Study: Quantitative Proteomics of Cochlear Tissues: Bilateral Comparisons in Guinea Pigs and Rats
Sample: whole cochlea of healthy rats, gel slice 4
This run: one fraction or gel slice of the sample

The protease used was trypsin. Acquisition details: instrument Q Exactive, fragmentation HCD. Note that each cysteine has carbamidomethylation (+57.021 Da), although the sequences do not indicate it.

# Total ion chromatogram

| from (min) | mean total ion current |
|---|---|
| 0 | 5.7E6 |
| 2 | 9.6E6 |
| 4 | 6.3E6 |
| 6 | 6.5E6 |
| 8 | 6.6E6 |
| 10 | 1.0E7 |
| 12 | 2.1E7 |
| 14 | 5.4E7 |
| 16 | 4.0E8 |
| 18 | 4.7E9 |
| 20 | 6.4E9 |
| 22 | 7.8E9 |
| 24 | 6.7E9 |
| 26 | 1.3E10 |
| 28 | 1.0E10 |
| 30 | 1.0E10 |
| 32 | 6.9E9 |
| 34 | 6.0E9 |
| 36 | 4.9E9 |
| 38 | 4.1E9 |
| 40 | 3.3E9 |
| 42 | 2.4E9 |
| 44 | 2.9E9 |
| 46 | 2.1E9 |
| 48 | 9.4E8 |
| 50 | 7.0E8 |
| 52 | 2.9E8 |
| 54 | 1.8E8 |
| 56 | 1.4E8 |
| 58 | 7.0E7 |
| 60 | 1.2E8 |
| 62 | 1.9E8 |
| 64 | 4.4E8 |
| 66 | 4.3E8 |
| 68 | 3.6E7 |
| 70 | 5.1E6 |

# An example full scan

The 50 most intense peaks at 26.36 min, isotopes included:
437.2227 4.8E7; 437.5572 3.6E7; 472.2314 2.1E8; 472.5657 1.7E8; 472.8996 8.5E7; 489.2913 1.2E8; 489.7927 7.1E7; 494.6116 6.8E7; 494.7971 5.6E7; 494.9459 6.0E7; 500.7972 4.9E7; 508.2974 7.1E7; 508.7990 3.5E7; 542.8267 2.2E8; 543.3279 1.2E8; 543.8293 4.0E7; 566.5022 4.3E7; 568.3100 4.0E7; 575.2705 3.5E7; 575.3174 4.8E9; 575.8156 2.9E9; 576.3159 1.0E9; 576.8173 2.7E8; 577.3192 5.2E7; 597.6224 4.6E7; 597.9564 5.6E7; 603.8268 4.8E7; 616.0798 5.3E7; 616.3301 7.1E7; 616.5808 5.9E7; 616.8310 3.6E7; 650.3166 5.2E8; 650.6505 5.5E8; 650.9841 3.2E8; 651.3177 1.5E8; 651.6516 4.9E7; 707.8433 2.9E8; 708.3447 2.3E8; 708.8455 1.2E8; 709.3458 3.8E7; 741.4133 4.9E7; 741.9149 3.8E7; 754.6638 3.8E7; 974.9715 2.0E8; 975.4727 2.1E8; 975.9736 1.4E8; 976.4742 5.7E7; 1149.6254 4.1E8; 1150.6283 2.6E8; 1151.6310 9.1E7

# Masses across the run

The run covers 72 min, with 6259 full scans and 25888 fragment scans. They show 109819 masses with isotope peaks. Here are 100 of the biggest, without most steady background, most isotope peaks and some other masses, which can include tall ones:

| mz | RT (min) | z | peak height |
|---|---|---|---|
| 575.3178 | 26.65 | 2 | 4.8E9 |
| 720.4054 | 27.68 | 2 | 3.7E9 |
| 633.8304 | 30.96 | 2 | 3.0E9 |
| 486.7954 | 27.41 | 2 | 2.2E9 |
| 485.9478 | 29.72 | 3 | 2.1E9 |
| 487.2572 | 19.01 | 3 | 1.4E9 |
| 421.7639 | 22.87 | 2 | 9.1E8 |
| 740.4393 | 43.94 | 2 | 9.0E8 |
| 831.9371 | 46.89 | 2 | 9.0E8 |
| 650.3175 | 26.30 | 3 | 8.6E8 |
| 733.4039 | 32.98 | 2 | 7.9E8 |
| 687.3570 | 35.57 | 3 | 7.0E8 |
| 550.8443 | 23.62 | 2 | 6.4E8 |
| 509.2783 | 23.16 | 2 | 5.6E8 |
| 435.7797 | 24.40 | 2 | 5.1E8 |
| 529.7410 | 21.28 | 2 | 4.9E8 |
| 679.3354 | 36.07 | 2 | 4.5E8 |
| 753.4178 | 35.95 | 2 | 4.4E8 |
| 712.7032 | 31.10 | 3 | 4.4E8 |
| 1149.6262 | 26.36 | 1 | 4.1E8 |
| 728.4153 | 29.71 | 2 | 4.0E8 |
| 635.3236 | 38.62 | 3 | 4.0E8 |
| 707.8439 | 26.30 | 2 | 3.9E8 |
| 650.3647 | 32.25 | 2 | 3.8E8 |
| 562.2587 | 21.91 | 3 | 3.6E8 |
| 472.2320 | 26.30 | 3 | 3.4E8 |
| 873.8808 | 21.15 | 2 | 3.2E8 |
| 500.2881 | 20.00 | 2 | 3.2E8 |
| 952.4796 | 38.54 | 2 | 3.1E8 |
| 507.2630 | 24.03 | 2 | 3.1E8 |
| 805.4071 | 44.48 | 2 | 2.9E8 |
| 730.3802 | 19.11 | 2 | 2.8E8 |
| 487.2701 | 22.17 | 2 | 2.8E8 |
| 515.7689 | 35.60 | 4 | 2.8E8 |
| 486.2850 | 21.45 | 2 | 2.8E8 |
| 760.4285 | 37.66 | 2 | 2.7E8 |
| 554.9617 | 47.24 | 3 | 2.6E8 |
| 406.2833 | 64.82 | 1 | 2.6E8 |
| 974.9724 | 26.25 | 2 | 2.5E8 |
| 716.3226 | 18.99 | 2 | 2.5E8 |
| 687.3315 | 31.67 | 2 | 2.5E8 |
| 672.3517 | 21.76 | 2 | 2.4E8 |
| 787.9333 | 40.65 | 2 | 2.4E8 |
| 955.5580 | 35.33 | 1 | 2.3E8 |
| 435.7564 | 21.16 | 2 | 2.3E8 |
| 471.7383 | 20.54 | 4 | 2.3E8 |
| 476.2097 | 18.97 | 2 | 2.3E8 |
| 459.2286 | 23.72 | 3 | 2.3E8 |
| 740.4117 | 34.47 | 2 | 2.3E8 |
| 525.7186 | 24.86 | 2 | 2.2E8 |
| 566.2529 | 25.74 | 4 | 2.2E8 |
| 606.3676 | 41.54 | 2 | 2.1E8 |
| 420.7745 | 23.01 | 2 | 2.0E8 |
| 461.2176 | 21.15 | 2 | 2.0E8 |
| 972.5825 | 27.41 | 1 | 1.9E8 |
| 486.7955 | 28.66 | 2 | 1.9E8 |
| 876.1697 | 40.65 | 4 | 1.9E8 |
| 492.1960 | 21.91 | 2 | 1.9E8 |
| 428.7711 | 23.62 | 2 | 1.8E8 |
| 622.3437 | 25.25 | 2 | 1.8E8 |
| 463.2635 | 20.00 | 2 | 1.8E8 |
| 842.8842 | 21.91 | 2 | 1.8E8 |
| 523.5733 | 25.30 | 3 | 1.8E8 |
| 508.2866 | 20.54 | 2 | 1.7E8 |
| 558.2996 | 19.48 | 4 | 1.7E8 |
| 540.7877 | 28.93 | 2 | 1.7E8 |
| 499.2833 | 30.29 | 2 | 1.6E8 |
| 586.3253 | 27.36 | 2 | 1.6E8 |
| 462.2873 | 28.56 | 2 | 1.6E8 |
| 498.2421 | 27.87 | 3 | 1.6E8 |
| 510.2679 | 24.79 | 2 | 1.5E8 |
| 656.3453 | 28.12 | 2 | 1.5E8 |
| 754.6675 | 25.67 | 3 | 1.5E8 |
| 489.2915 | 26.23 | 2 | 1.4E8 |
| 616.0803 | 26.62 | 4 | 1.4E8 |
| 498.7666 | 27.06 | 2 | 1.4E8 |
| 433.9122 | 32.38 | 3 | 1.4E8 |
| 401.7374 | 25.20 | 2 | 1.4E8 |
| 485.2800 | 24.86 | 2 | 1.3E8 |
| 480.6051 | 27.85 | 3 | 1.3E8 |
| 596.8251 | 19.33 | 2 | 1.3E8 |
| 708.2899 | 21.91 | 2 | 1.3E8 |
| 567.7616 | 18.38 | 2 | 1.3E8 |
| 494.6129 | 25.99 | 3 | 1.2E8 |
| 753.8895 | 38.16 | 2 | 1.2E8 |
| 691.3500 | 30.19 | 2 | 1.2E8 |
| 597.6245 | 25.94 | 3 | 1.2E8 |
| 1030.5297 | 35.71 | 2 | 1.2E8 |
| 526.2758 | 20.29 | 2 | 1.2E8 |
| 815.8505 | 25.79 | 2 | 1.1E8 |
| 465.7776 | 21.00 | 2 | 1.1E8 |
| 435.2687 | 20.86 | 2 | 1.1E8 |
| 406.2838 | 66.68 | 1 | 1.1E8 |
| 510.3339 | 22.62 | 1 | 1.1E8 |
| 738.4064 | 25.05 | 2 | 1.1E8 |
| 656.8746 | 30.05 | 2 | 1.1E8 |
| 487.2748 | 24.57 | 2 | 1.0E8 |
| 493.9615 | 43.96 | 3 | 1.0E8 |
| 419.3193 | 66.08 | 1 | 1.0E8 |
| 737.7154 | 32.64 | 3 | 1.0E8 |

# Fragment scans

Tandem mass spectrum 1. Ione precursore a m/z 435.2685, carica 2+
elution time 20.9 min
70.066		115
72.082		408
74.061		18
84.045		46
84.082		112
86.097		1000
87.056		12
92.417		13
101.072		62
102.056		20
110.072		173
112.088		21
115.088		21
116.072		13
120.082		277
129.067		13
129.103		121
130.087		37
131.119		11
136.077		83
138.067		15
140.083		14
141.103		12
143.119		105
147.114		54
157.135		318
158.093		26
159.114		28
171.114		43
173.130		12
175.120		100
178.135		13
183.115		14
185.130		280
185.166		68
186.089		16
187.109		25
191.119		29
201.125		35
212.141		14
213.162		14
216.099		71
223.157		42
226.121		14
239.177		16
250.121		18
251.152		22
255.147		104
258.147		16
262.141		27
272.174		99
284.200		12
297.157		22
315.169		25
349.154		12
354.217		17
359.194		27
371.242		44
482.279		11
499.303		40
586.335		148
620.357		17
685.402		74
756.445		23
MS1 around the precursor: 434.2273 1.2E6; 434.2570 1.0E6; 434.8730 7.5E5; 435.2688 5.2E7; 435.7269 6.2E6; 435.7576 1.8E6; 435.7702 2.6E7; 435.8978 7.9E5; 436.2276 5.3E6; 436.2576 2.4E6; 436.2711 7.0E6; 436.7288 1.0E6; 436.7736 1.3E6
Likeliest peptide: LAVSQVPR
Certainty: 0.99
Other candidates: -
From: Transketolase (Tkt, P50137)
Fragment annotation: 70.066 -> immonium P, 72.082 -> immonium V, 84.045 -> immonium Q-NH3, 86.097 -> immonium L/I, 101.072 -> immonium Q, 112.088 -> immonium R-NH3, 143.119 -> int AV-CO, 157.135 -> a2, 158.093 -> y1-NH3, 159.114 -> int VS-CO, 171.114 -> int AV, 175.120 -> y1, 185.130 -> b2, 187.109 -> int VS, 216.099 -> int SQ, 255.147 -> y2-NH3, 258.147 -> int AVS, 272.174 -> y2, 284.200 -> b3, 297.157 -> int VSQ-H2O, 315.169 -> int VSQ, 354.217 -> y3-NH3, 371.242 -> y3, 482.279 -> y4-NH3, 499.303 -> y4, 586.335 -> y5, 685.402 -> y6, 756.445 -> y7

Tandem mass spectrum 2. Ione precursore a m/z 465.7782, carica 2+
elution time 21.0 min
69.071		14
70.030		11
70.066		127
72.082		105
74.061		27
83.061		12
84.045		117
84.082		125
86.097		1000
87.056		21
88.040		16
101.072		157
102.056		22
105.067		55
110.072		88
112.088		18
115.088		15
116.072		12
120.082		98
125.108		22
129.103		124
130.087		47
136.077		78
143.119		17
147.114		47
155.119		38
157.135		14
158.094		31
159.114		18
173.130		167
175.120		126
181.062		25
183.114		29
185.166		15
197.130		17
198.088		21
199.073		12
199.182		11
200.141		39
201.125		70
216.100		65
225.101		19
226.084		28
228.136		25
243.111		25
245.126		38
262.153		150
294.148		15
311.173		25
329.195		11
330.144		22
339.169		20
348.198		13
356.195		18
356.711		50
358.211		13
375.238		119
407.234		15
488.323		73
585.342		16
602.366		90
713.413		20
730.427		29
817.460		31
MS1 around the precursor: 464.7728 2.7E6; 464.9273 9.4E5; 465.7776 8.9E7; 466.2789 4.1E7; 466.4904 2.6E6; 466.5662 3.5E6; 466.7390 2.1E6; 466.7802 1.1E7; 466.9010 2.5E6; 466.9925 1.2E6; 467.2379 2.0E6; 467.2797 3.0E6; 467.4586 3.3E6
Likeliest peptide: LSQNLISR
Certainty: 0.99
Other candidates: -
From: Prolargin (Prelp, Q9EQP5)
Fragment annotation: 84.045 -> immonium Q-NH3, 86.097 -> immonium L/I, 87.056 -> immonium N, 101.072 -> immonium Q, 112.088 -> immonium R-NH3, 158.094 -> y1-NH3, 173.130 -> a2, 175.120 -> y1, 183.114 -> b2-H2O, 198.088 -> int SQ-H2O, 200.141 -> int NL-CO, 201.125 -> b2, 216.100 -> int SQ, 228.136 -> int NL, 243.111 -> int QN, 245.126 -> y2-NH3, 262.153 -> y2, 311.173 -> b3-H2O, 330.144 -> int SQN, 356.195 -> int QNL, 356.711 -> y6-H2O++, 358.211 -> y3-NH3, 375.238 -> y3, 488.323 -> y4, 585.342 -> y5-NH3, 602.366 -> y5, 730.427 -> y6, 817.460 -> y7

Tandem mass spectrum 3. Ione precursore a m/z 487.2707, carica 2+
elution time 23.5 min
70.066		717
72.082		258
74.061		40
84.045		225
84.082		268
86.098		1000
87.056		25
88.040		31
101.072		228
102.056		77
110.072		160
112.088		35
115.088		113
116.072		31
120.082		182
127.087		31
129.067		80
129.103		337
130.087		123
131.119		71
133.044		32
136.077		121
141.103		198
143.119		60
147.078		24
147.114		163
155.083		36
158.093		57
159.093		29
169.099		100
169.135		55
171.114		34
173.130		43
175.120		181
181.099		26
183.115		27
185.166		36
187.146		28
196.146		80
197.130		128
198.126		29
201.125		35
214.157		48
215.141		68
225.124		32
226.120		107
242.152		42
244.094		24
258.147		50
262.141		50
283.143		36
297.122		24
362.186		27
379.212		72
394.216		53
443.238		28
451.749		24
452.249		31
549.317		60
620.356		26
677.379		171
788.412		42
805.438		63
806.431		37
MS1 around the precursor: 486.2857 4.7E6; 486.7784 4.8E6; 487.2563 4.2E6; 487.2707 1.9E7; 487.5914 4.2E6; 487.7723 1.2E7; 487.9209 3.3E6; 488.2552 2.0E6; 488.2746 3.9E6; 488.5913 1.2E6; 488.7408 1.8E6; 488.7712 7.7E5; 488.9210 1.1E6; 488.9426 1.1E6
Likeliest peptide: APQGAGLGFR
Certainty: 0.99
Other candidates: -
From: Alpha-2-HS-glycoprotein (Ahsg, P24090)
Fragment annotation: 70.066 -> immonium P, 84.045 -> immonium Q-NH3, 86.098 -> immonium L/I, 101.072 -> immonium Q, 112.088 -> immonium R-NH3, 120.082 -> immonium F, 129.067 -> int GA, 141.103 -> a2, 143.119 -> int GL-CO, 158.093 -> y1-NH3, 169.099 -> b2, 171.114 -> int GL, 175.120 -> y1, 198.126 -> int PQ-CO, 226.120 -> int PQ, 242.152 -> int AGL, 283.143 -> int PQG, 362.186 -> y3-NH3, 379.212 -> y3, 443.238 -> y9-NH3++, 451.749 -> y9++, 549.317 -> y5, 620.356 -> y6, 677.379 -> y7, 788.412 -> y8-NH3, 805.438 -> y8

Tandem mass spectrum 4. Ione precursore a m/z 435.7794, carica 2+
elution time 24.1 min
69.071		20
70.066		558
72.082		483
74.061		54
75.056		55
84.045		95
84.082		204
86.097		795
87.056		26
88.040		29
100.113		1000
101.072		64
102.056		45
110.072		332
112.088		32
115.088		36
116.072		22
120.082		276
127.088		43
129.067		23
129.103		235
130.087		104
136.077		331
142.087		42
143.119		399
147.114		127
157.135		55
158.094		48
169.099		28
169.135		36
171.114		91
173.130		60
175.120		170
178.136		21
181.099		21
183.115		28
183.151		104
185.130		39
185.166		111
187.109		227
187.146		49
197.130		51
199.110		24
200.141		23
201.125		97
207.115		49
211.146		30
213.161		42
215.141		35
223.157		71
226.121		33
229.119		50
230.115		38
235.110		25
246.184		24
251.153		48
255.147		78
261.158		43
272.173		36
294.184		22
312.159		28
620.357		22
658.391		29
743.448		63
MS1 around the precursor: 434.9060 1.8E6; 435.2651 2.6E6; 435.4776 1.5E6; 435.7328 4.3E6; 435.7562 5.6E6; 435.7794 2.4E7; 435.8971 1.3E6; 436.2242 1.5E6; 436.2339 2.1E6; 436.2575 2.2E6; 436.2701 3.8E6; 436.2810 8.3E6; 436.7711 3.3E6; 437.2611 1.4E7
Likeliest peptide: VLAAIVER
Certainty: 0.80
Other candidates: -
From: Phosphoacetylglucosamine mutase (Pgm3, A6I1U8), if the peptide is right
Fragment annotation: 72.082 -> immonium V, 84.045 -> immonium E-H2O, 86.097 -> immonium L/I, 102.056 -> immonium E, 112.088 -> immonium R-NH3, 158.094 -> y1-NH3, 175.120 -> y1, 185.166 -> a2, 213.161 -> b2, 294.184 -> y5++, 658.391 -> y6

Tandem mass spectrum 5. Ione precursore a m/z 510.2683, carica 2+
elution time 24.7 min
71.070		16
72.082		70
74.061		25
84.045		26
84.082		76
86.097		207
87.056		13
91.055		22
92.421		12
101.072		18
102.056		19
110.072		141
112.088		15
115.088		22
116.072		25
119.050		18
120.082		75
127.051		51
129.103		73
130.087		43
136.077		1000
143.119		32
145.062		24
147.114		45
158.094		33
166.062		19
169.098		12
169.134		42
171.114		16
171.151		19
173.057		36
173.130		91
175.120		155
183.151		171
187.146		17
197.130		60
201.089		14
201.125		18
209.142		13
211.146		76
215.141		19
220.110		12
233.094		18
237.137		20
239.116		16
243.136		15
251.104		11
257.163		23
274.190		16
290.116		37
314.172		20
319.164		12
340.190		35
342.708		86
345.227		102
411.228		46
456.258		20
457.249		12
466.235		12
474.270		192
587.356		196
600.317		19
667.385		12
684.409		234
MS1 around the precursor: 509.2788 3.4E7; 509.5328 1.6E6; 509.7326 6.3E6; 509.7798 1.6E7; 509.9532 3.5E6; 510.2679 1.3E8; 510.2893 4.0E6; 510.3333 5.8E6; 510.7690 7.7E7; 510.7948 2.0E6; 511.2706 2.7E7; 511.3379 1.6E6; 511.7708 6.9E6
Likeliest peptide: GDYPLEAVR
Certainty: 0.99
Other candidates: -
From: Pyruvate kinase PKM (Pkm, P11980)
Fragment annotation: 72.082 -> immonium V, 84.045 -> immonium E-H2O, 86.097 -> immonium L/I, 102.056 -> immonium E, 112.088 -> immonium R-NH3, 136.077 -> immonium Y, 143.119 -> int AV-CO, 145.062 -> a2, 158.094 -> y1-NH3, 171.114 -> int AV, 173.057 -> b2, 175.120 -> y1, 183.151 -> int PL-CO, 201.089 -> int EA, 211.146 -> int PL, 215.141 -> int LE-CO, 243.136 -> int LE, 257.163 -> y2-NH3, 274.190 -> y2, 314.172 -> int LEA, 340.190 -> int PLE, 342.708 -> y6++, 345.227 -> y3, 411.228 -> int PLEA, 456.258 -> y4-H2O, 457.249 -> y4-NH3, 474.270 -> y4, 587.356 -> y5, 667.385 -> y6-NH3, 684.409 -> y6

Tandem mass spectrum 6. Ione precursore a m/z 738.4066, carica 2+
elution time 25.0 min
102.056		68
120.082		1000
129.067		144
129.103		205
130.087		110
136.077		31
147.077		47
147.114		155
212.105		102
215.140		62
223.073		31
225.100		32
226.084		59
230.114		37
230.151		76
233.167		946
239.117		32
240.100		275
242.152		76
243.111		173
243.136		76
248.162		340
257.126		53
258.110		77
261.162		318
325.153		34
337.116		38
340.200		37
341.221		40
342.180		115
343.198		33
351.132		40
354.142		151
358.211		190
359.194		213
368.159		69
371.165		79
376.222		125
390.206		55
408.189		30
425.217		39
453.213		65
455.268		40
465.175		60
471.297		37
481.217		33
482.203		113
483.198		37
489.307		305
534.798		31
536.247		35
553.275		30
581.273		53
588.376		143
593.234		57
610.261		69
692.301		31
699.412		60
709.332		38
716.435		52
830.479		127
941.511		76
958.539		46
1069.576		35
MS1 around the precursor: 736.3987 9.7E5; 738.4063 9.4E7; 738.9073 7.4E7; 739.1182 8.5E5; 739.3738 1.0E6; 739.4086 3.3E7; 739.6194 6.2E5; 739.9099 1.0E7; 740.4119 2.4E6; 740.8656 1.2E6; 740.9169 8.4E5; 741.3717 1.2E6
Likeliest peptide: FLEQQNQVLQTK
Certainty: 0.99
Other candidates: -
From: Keratin, type II cytoskeletal 1 (KRT1, P04264, Homo sapiens) (or a close relative), a common contaminant
Fragment annotation: 102.056 -> immonium E, 120.082 -> immonium F, 129.103 -> y1-H2O, 130.087 -> y1-NH3, 147.114 -> y1, 212.105 -> int QT-H2O, 215.140 -> int LE-CO, 230.114 -> int QT, 230.151 -> y2-H2O, 233.167 -> a2, 240.100 -> int EQ-H2O, 242.152 -> int LQ, 243.111 -> int QN, 243.136 -> int LE, 248.162 -> y2, 257.126 -> int QQ, 258.110 -> int EQ, 261.162 -> b2, 341.221 -> int QVL, 342.180 -> int NQV, 343.198 -> int LQT, 358.211 -> y3-H2O, 359.194 -> y3-NH3, 376.222 -> y3, 390.206 -> b3, 455.268 -> int NQVL, 471.297 -> y4-H2O, 489.307 -> y4, 534.798 -> y9-H2O++, 588.376 -> y5, 699.412 -> y6-NH3, 716.435 -> y6, 830.479 -> y7, 941.511 -> y8-NH3, 958.539 -> y8, 1069.576 -> y9-NH3

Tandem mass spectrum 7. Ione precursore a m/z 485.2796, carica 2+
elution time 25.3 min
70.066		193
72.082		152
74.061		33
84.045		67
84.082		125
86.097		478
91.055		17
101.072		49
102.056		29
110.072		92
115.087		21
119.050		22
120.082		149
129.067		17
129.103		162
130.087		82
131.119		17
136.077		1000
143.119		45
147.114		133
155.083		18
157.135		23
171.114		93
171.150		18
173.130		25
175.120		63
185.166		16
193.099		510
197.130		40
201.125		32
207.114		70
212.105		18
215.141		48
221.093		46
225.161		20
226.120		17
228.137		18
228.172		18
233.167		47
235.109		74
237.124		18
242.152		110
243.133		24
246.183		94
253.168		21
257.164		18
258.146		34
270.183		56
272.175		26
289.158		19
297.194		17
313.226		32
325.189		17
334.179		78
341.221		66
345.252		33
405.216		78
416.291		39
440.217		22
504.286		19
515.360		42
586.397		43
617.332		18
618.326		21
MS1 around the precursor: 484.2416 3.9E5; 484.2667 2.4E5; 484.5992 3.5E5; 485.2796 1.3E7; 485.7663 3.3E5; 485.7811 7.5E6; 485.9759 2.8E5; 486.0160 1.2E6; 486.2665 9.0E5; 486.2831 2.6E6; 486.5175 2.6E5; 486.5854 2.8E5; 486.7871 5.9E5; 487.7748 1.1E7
Likeliest peptide: GYYAVAVVK
Certainty: 0.99
Other candidates: -
From: Serotransferrin (Tf, P12346)
Fragment annotation: 72.082 -> immonium V, 84.082 -> immonium K-NH3, 129.103 -> y1-H2O, 130.087 -> y1-NH3, 136.077 -> immonium Y, 143.119 -> int AV-CO, 147.114 -> y1, 171.114 -> int AV, 193.099 -> a2, 207.114 -> int YA-CO, 221.093 -> b2, 228.172 -> y2-H2O, 235.109 -> int YA, 242.152 -> int AVA, 246.183 -> y2, 270.183 -> int VAV, 334.179 -> int YAV, 341.221 -> int AVAV, 345.252 -> y3, 405.216 -> int YAVA, 416.291 -> y4, 515.360 -> y5, 586.397 -> y6

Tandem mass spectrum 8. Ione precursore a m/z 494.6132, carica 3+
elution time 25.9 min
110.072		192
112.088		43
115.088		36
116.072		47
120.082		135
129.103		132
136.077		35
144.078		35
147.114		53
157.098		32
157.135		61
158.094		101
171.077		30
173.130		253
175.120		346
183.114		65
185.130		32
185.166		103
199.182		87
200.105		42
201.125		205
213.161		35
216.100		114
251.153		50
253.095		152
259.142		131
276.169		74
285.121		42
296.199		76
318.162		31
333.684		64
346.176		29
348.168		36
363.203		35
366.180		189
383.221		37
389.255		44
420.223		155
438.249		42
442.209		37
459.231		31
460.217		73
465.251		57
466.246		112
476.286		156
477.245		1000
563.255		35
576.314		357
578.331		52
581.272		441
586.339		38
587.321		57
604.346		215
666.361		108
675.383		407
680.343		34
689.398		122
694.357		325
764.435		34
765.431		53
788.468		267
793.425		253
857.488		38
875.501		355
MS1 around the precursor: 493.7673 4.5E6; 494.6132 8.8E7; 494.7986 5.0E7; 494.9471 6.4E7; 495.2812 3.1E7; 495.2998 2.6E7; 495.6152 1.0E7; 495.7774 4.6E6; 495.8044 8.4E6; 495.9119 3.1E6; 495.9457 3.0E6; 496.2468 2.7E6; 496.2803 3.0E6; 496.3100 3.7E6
Likeliest peptide: SQIHDIVLVGGSTR
Certainty: 0.99
Other candidates: -
From: Heat shock cognate 71 kDa protein (Hspa8, P63018)
Fragment annotation: 110.072 -> immonium H, 112.088 -> immonium R-NH3, 129.103 -> int VG-CO, 157.098 -> int VG, 158.094 -> y1-NH3, 175.120 -> y1, 185.166 -> int IV-CO, 213.161 -> int IV, 216.100 -> b2, 251.153 -> int IH, 253.095 -> int HD, 259.142 -> y2-NH3, 276.169 -> y2, 346.176 -> y3-NH3, 363.203 -> y3, 366.180 -> int IHD, 420.223 -> y4, 438.249 -> a4, 459.231 -> y5-H2O, 460.217 -> y5-NH3, 465.251 -> int HDIV, 466.246 -> b4, 477.245 -> y5, 576.314 -> y6, 581.272 -> b5, 666.361 -> a6, 689.398 -> y7, 694.357 -> b6, 765.431 -> a7, 788.468 -> y8, 793.425 -> b7

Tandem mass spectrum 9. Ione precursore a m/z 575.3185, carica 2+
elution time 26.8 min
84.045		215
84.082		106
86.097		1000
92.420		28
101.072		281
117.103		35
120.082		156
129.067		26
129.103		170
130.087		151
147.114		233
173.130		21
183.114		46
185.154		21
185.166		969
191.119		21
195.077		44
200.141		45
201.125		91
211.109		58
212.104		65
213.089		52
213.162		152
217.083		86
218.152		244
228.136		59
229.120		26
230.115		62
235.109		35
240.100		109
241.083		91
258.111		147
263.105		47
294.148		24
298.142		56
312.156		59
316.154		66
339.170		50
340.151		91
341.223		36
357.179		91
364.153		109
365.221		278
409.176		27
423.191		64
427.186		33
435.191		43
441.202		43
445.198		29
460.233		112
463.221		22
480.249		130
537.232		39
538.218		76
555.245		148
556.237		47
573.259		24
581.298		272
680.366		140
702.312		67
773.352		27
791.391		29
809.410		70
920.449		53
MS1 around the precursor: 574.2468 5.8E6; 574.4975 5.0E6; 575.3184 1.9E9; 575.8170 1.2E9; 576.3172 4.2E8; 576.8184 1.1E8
Likeliest peptide: LVQEVTDFAK
Certainty: 0.99
Other candidates: -
From: Albumin (Alb, P02770)
Fragment annotation: 84.045 -> immonium E-H2O, 84.082 -> immonium K-NH3, 86.097 -> immonium L/I, 101.072 -> immonium Q, 120.082 -> immonium F, 129.103 -> y1-H2O, 130.087 -> y1-NH3, 147.114 -> y1, 185.166 -> a2, 200.141 -> y2-H2O, 201.125 -> y2-NH3, 211.109 -> int EV-H2O, 213.162 -> b2, 217.083 -> int TD, 218.152 -> y2, 228.136 -> int VQ, 229.120 -> int EV, 230.115 -> int QE-CO, 235.109 -> int DF-CO, 240.100 -> int QE-H2O, 258.111 -> int QE, 263.105 -> int DF, 298.142 -> int VTD-H2O, 316.154 -> int VTD, 339.170 -> int VQE-H2O, 341.223 -> b3, 357.179 -> int VQE, 364.153 -> int TDF, 365.221 -> y3, 435.191 -> int TDFA, 445.198 -> int EVTD, 460.233 -> y8-H2O++, 463.221 -> y4-NH3, 480.249 -> y4, 581.298 -> y5, 680.366 -> y6, 791.391 -> y7-H2O, 809.410 -> y7, 920.449 -> y8-NH3

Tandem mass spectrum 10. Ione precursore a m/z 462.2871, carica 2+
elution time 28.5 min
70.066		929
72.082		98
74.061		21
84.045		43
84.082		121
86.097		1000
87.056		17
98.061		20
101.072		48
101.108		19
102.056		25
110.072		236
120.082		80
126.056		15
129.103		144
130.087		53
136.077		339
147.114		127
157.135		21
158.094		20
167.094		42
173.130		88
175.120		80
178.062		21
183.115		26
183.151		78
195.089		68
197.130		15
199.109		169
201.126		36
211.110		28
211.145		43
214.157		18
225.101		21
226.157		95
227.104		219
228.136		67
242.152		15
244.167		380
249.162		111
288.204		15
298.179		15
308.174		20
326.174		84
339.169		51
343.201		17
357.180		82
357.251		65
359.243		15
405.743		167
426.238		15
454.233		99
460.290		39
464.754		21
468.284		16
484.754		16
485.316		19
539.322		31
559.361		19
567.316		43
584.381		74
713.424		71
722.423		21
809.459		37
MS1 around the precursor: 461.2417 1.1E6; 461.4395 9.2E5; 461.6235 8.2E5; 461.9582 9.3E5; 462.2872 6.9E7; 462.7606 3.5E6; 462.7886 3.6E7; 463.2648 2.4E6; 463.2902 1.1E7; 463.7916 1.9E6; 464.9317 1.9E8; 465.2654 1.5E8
Likeliest peptide: IPEVQLPK
Certainty: 0.50
Other candidates: LPEVQLPK (0.50)
From: Periaxin (Prx, Q63425)
Fragment annotation under the best match: 70.066 -> immonium P, 72.082 -> immonium V, 84.045 -> immonium E-H2O, 84.082 -> immonium K-NH3, 86.097 -> immonium L/I, 101.072 -> immonium Q, 101.108 -> immonium K, 102.056 -> immonium E, 129.103 -> y1-H2O, 130.087 -> y1-NH3, 147.114 -> y1, 183.151 -> a2, 199.109 -> int PE-CO, 211.145 -> b2, 214.157 -> int QL-CO, 226.157 -> y2-H2O, 227.104 -> int PE, 228.136 -> int VQ, 242.152 -> int QL, 244.167 -> y2, 326.174 -> int PEV, 339.169 -> int EVQ-H2O, 357.180 -> int EVQ, 357.251 -> y3, 405.743 -> y7++, 454.233 -> int PEVQ, 468.284 -> y4-NH3, 485.316 -> y4, 539.322 -> a5, 567.316 -> b5, 584.381 -> y5, 713.424 -> y6

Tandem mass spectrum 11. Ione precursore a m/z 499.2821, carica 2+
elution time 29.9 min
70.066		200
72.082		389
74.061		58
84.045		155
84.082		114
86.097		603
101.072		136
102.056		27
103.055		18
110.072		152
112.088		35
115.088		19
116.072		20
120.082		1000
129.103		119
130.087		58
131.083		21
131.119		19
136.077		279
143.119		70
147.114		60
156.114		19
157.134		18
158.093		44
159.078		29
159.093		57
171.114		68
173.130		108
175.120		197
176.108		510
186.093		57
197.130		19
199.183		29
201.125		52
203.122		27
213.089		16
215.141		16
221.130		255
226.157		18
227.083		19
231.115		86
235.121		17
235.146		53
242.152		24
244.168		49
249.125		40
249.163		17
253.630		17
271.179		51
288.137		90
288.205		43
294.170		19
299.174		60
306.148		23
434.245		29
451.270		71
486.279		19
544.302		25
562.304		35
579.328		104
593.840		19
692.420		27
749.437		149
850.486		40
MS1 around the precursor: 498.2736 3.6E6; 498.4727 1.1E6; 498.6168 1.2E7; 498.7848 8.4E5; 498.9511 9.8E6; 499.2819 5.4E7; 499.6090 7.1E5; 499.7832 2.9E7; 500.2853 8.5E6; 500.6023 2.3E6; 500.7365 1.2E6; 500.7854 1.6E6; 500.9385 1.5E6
Likeliest peptide: FTGLQYLR
Certainty: 0.99
Other candidates: -
From: Lumican (Lum, P51886)
Fragment annotation: 74.061 -> immonium T, 84.045 -> immonium Q-NH3, 86.097 -> immonium L/I, 101.072 -> immonium Q, 112.088 -> immonium R-NH3, 120.082 -> immonium F, 131.083 -> int TG-CO, 136.077 -> immonium Y, 143.119 -> int GL-CO, 158.093 -> y1-NH3, 159.078 -> int TG, 171.114 -> int GL, 175.120 -> y1, 221.130 -> a2, 231.115 -> b2-H2O, 242.152 -> int LQ, 249.125 -> b2, 271.179 -> y2-NH3, 288.137 -> b3-H2O, 288.205 -> y2, 299.174 -> int GLQ, 306.148 -> b3, 434.245 -> y3-NH3, 451.270 -> y3, 562.304 -> y4-NH3, 579.328 -> y4, 692.420 -> y5, 749.437 -> y6, 850.486 -> y7

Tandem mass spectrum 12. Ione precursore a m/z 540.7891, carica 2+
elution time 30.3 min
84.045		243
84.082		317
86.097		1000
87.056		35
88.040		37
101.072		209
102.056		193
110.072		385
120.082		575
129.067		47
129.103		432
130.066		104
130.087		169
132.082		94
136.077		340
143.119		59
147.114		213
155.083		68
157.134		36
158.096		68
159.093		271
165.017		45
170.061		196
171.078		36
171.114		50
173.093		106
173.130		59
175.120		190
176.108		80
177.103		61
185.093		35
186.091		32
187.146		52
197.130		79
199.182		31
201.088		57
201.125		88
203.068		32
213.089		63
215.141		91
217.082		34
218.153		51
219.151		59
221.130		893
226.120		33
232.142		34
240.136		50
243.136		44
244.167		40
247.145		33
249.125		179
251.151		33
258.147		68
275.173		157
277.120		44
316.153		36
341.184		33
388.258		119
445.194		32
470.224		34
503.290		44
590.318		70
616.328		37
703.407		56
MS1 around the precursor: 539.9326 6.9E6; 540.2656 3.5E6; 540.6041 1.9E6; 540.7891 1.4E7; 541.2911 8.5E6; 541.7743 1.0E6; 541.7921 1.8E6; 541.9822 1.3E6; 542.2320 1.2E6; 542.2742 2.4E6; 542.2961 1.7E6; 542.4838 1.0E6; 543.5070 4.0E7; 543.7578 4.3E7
Likeliest peptide: TFEISDIGAK
Certainty: 0.99
Other candidates: -
From: Cochlin (Coch, A0ABK0LJ20)
Fragment annotation: 84.045 -> immonium E-H2O, 84.082 -> immonium K-NH3, 86.097 -> immonium L/I, 88.040 -> immonium D, 101.072 -> int GA-CO, 102.056 -> immonium E, 120.082 -> immonium F, 129.067 -> int GA, 129.103 -> y1-H2O, 130.087 -> y1-NH3, 143.119 -> int IG-CO, 147.114 -> y1, 171.114 -> int IG, 201.125 -> y2-NH3, 203.068 -> int SD, 215.141 -> int EI-CO, 218.153 -> y2, 221.130 -> a2, 243.136 -> int EI, 249.125 -> b2, 258.147 -> y3-NH3, 275.173 -> y3, 277.120 -> int FE, 316.153 -> int ISD, 388.258 -> y4, 445.194 -> int EISD, 503.290 -> y5, 590.318 -> y6, 703.407 -> y7

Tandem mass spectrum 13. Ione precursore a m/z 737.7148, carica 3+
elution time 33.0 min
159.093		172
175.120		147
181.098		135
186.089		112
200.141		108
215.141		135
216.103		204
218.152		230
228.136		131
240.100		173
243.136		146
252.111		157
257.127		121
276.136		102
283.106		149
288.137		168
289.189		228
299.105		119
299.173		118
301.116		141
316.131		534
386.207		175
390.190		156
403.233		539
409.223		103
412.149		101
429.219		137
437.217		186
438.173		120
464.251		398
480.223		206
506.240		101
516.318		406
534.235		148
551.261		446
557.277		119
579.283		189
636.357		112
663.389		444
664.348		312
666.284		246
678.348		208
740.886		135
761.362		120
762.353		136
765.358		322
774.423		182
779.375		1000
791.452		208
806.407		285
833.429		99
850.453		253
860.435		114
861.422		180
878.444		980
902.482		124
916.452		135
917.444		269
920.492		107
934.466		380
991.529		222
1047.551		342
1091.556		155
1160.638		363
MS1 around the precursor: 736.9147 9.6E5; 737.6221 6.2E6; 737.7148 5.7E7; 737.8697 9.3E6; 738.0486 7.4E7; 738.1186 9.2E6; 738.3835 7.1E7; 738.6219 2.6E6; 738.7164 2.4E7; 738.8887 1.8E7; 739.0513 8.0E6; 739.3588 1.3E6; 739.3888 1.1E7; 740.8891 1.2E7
Likeliest peptide: LGEHNIDVLEGNEQFINAAK
Certainty: 0.99
Other candidates: -
From: Trypsin (P00761, Sus scrofa), a common contaminant
Fragment annotation: 186.089 -> int NA, 200.141 -> y2-H2O, 215.141 -> int LE-CO, 218.152 -> y2, 228.136 -> int NI, 243.136 -> int LE, 252.111 -> int HN, 257.127 -> int NAA, 276.136 -> b5++, 283.106 -> int EGN-H2O, 289.189 -> y3, 299.173 -> int INA, 301.116 -> int EGN, 386.207 -> y4-NH3, 390.190 -> b7++, 403.233 -> y4, 409.223 -> a4, 437.217 -> b4, 438.173 -> int GEHN, 480.223 -> int HNID, 516.318 -> y5, 534.235 -> b5-NH3, 551.261 -> b5, 663.389 -> y6, 664.348 -> b6, 761.362 -> b7-H2O, 762.353 -> b7-NH3, 774.423 -> y7-NH3, 779.375 -> b7, 791.452 -> y7, 850.453 -> a8, 860.435 -> b8-H2O, 861.422 -> b8-NH3, 878.444 -> b8, 902.482 -> y8-H2O, 920.492 -> y8, 991.529 -> b9, 1091.556 -> y10

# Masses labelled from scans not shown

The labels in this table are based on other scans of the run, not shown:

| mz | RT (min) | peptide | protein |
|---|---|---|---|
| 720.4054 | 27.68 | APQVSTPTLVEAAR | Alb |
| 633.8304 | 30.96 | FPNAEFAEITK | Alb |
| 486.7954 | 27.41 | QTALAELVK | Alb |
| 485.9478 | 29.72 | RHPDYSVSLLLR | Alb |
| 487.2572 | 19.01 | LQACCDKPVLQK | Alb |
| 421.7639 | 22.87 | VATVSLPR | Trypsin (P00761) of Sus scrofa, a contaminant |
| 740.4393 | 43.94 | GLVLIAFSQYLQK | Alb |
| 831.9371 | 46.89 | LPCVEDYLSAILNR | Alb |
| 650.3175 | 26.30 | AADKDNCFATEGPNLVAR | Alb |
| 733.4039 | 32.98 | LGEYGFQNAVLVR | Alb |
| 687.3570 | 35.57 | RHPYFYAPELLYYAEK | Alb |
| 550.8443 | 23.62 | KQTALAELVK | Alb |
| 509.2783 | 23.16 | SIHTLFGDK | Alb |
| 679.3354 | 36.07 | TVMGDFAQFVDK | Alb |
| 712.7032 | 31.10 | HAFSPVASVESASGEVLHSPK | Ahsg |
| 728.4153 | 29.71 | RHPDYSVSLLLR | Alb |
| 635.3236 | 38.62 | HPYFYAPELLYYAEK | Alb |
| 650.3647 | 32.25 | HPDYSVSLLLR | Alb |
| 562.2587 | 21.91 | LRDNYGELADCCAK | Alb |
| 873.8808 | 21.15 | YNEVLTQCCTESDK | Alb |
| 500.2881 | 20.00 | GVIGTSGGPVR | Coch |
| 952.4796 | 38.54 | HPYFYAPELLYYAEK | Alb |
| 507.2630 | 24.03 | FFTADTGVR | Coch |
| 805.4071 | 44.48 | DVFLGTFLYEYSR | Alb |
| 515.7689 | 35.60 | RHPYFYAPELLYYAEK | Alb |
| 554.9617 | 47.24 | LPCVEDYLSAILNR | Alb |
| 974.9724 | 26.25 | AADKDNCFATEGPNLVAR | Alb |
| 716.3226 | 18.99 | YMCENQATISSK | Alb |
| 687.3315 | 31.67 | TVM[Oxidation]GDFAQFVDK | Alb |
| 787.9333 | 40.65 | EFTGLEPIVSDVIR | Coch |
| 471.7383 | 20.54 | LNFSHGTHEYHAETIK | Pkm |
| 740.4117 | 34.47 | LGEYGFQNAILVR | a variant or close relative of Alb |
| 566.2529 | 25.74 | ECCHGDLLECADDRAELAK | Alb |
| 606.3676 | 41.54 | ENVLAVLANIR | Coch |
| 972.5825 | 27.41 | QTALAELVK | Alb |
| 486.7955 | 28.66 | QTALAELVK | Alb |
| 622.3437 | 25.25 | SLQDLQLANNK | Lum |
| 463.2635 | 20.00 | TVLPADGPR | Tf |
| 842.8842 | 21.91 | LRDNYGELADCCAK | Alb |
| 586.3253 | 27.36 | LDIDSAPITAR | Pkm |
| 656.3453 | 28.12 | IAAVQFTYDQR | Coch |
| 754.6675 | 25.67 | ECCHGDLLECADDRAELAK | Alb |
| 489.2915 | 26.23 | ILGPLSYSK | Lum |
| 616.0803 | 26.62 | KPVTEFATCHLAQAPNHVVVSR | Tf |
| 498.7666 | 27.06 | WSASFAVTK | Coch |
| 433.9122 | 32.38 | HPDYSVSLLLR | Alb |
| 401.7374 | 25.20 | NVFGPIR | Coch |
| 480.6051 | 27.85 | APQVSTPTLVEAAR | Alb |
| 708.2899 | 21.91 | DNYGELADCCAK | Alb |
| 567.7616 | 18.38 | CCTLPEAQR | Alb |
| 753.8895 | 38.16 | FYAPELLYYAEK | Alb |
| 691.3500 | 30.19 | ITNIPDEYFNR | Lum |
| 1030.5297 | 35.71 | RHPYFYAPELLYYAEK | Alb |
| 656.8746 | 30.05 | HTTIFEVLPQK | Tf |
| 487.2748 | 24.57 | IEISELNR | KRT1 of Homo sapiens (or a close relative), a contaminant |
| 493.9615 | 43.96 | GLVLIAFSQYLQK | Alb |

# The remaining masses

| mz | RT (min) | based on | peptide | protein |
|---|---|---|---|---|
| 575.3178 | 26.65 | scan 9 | LVQEVTDFAK | Alb |
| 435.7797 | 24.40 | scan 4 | VLAAIVER (uncertain) | Pgm3, if the peptide is right |
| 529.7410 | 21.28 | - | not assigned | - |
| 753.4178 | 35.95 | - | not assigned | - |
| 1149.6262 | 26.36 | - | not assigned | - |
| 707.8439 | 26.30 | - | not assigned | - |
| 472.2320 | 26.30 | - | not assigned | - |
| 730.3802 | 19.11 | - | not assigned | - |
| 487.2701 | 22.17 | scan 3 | APQGAGLGFR | Ahsg |
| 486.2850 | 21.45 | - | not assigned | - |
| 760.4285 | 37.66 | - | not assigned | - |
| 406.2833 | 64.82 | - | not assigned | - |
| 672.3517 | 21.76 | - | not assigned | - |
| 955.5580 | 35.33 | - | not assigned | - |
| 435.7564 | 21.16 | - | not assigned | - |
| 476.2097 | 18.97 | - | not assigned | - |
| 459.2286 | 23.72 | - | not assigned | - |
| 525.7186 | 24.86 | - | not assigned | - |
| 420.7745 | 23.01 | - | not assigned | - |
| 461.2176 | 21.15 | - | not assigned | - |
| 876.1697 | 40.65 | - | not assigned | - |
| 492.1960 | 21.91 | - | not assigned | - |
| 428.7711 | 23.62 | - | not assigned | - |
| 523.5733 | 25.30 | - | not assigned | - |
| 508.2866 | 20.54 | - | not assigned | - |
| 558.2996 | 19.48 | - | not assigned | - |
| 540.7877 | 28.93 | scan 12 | TFEISDIGAK | Coch |
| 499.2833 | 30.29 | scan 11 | FTGLQYLR | Lum |
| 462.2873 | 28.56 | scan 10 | IPEVQLPK (I or L uncertain) | Prx |
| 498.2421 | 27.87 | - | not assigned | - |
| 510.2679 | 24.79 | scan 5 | GDYPLEAVR | Pkm |
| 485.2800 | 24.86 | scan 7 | GYYAVAVVK | Tf |
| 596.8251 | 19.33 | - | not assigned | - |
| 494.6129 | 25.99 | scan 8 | SQIHDIVLVGGSTR | Hspa8 |
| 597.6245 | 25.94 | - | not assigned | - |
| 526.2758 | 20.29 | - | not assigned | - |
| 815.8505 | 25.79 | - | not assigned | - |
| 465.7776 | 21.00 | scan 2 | LSQNLISR | Prelp |
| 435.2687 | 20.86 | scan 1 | LAVSQVPR | Tkt |
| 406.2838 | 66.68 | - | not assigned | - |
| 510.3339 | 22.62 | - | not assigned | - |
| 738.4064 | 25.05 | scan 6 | FLEQQNQVLQTK | KRT1 of Homo sapiens (or a close relative), a contaminant |
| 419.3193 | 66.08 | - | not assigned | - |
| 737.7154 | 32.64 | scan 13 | LGEHNIDVLEGNEQFINAAK | Trypsin (P00761) of Sus scrofa, a contaminant |

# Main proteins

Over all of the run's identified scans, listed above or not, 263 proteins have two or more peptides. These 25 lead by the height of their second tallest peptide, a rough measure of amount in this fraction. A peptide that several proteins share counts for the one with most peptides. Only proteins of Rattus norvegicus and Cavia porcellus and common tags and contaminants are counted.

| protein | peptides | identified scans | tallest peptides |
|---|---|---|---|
| Albumin (Alb, P02770) | 68 | 2084 | 4.8E9 3.7E9 3.0E9 |
| Trypsin (P00761, Sus scrofa), a common contaminant | 4 | 71 | 9.1E8 3.4E8 1.0E8 |
| Cochlin (Coch, A0ABK0LJ20) | 32 | 377 | 3.2E8 3.1E8 2.4E8 |
| Alpha-2-HS-glycoprotein (Ahsg, P24090) | 13 | 105 | 4.4E8 2.8E8 2.3E8 |
| Dihydropyrimidinase-related protein 2 (Dpysl2, P47942) | 29 | 242 | 2.2E8 2.1E8 1.6E8 |
| Serotransferrin (Tf, P12346) | 28 | 240 | 3.7E8 1.8E8 1.4E8 |
| Pyruvate kinase PKM (Pkm, P11980) | 31 | 293 | 2.3E8 1.6E8 1.5E8 |
| Heat shock cognate 71 kDa protein (Hspa8, P63018) | 24 | 227 | 1.8E8 1.6E8 1.2E8 |
| Lumican (Lum, P51886) | 12 | 113 | 1.8E8 1.6E8 1.4E8 |
| Keratin, type II cytoskeletal 1 (KRT1, P04264, Homo sapiens), a common contaminant | 25 | 94 | 1.1E8 1.0E8 5.8E7 |
| Transketolase (Tkt, P50137) | 23 | 168 | 1.1E8 9.7E7 7.5E7 |
| Prolargin (Prelp, Q9EQP5) | 17 | 117 | 1.1E8 8.5E7 8.3E7 |
| ATP synthase F(1) complex subunit alpha, mitochondrial (Atp5f1a, P15999) | 21 | 120 | 8.2E7 7.9E7 7.7E7 |
| Protein disulfide-isomerase A3 (Pdia3, P11598) | 23 | 101 | 7.3E7 7.2E7 6.3E7 |
| Myelin protein P0 (Mpz, P06907) | 7 | 32 | 8.6E7 6.8E7 4.2E7 |
| T-kininogen 1 (Map1, P01048) | 14 | 71 | 8.4E7 6.3E7 2.9E7 |
| Alpha-1-antiproteinase (Serpina1, P17475) | 17 | 104 | 6.6E7 6.1E7 6.0E7 |
| Actin, cytoplasmic 2 (Actg1, P63259) (or a close relative) | 9 | 53 | 6.8E7 6.1E7 4.9E7 |
| Hemopexin (Hpx, P20059) | 23 | 129 | 6.3E7 5.6E7 5.5E7 |
| Tubulin beta-5 chain (Tubb5, P69897) | 21 | 145 | 6.0E7 5.4E7 5.0E7 |
| Tubulin alpha-1A chain (Tuba1a, P68370) (or a close relative) | 13 | 116 | 9.8E7 5.3E7 3.0E7 |
| Collagen alpha-2(I) chain (Col1a2, P02466) | 18 | 67 | 6.6E7 5.2E7 4.1E7 |
| Keratin, type I cytoskeletal 10 (KRT10, P13645, Homo sapiens), a common contaminant | 19 | 101 | 7.4E7 5.1E7 4.1E7 |
| Albumin (ALB, Q6WDN9, Cavia porcellus) | 21 | 76 | 5.3E7 5.1E7 4.2E7 |
| Prelamin-A/C (Lmna, P48679) | 23 | 75 | 5.5E7 5.1E7 4.3E7 |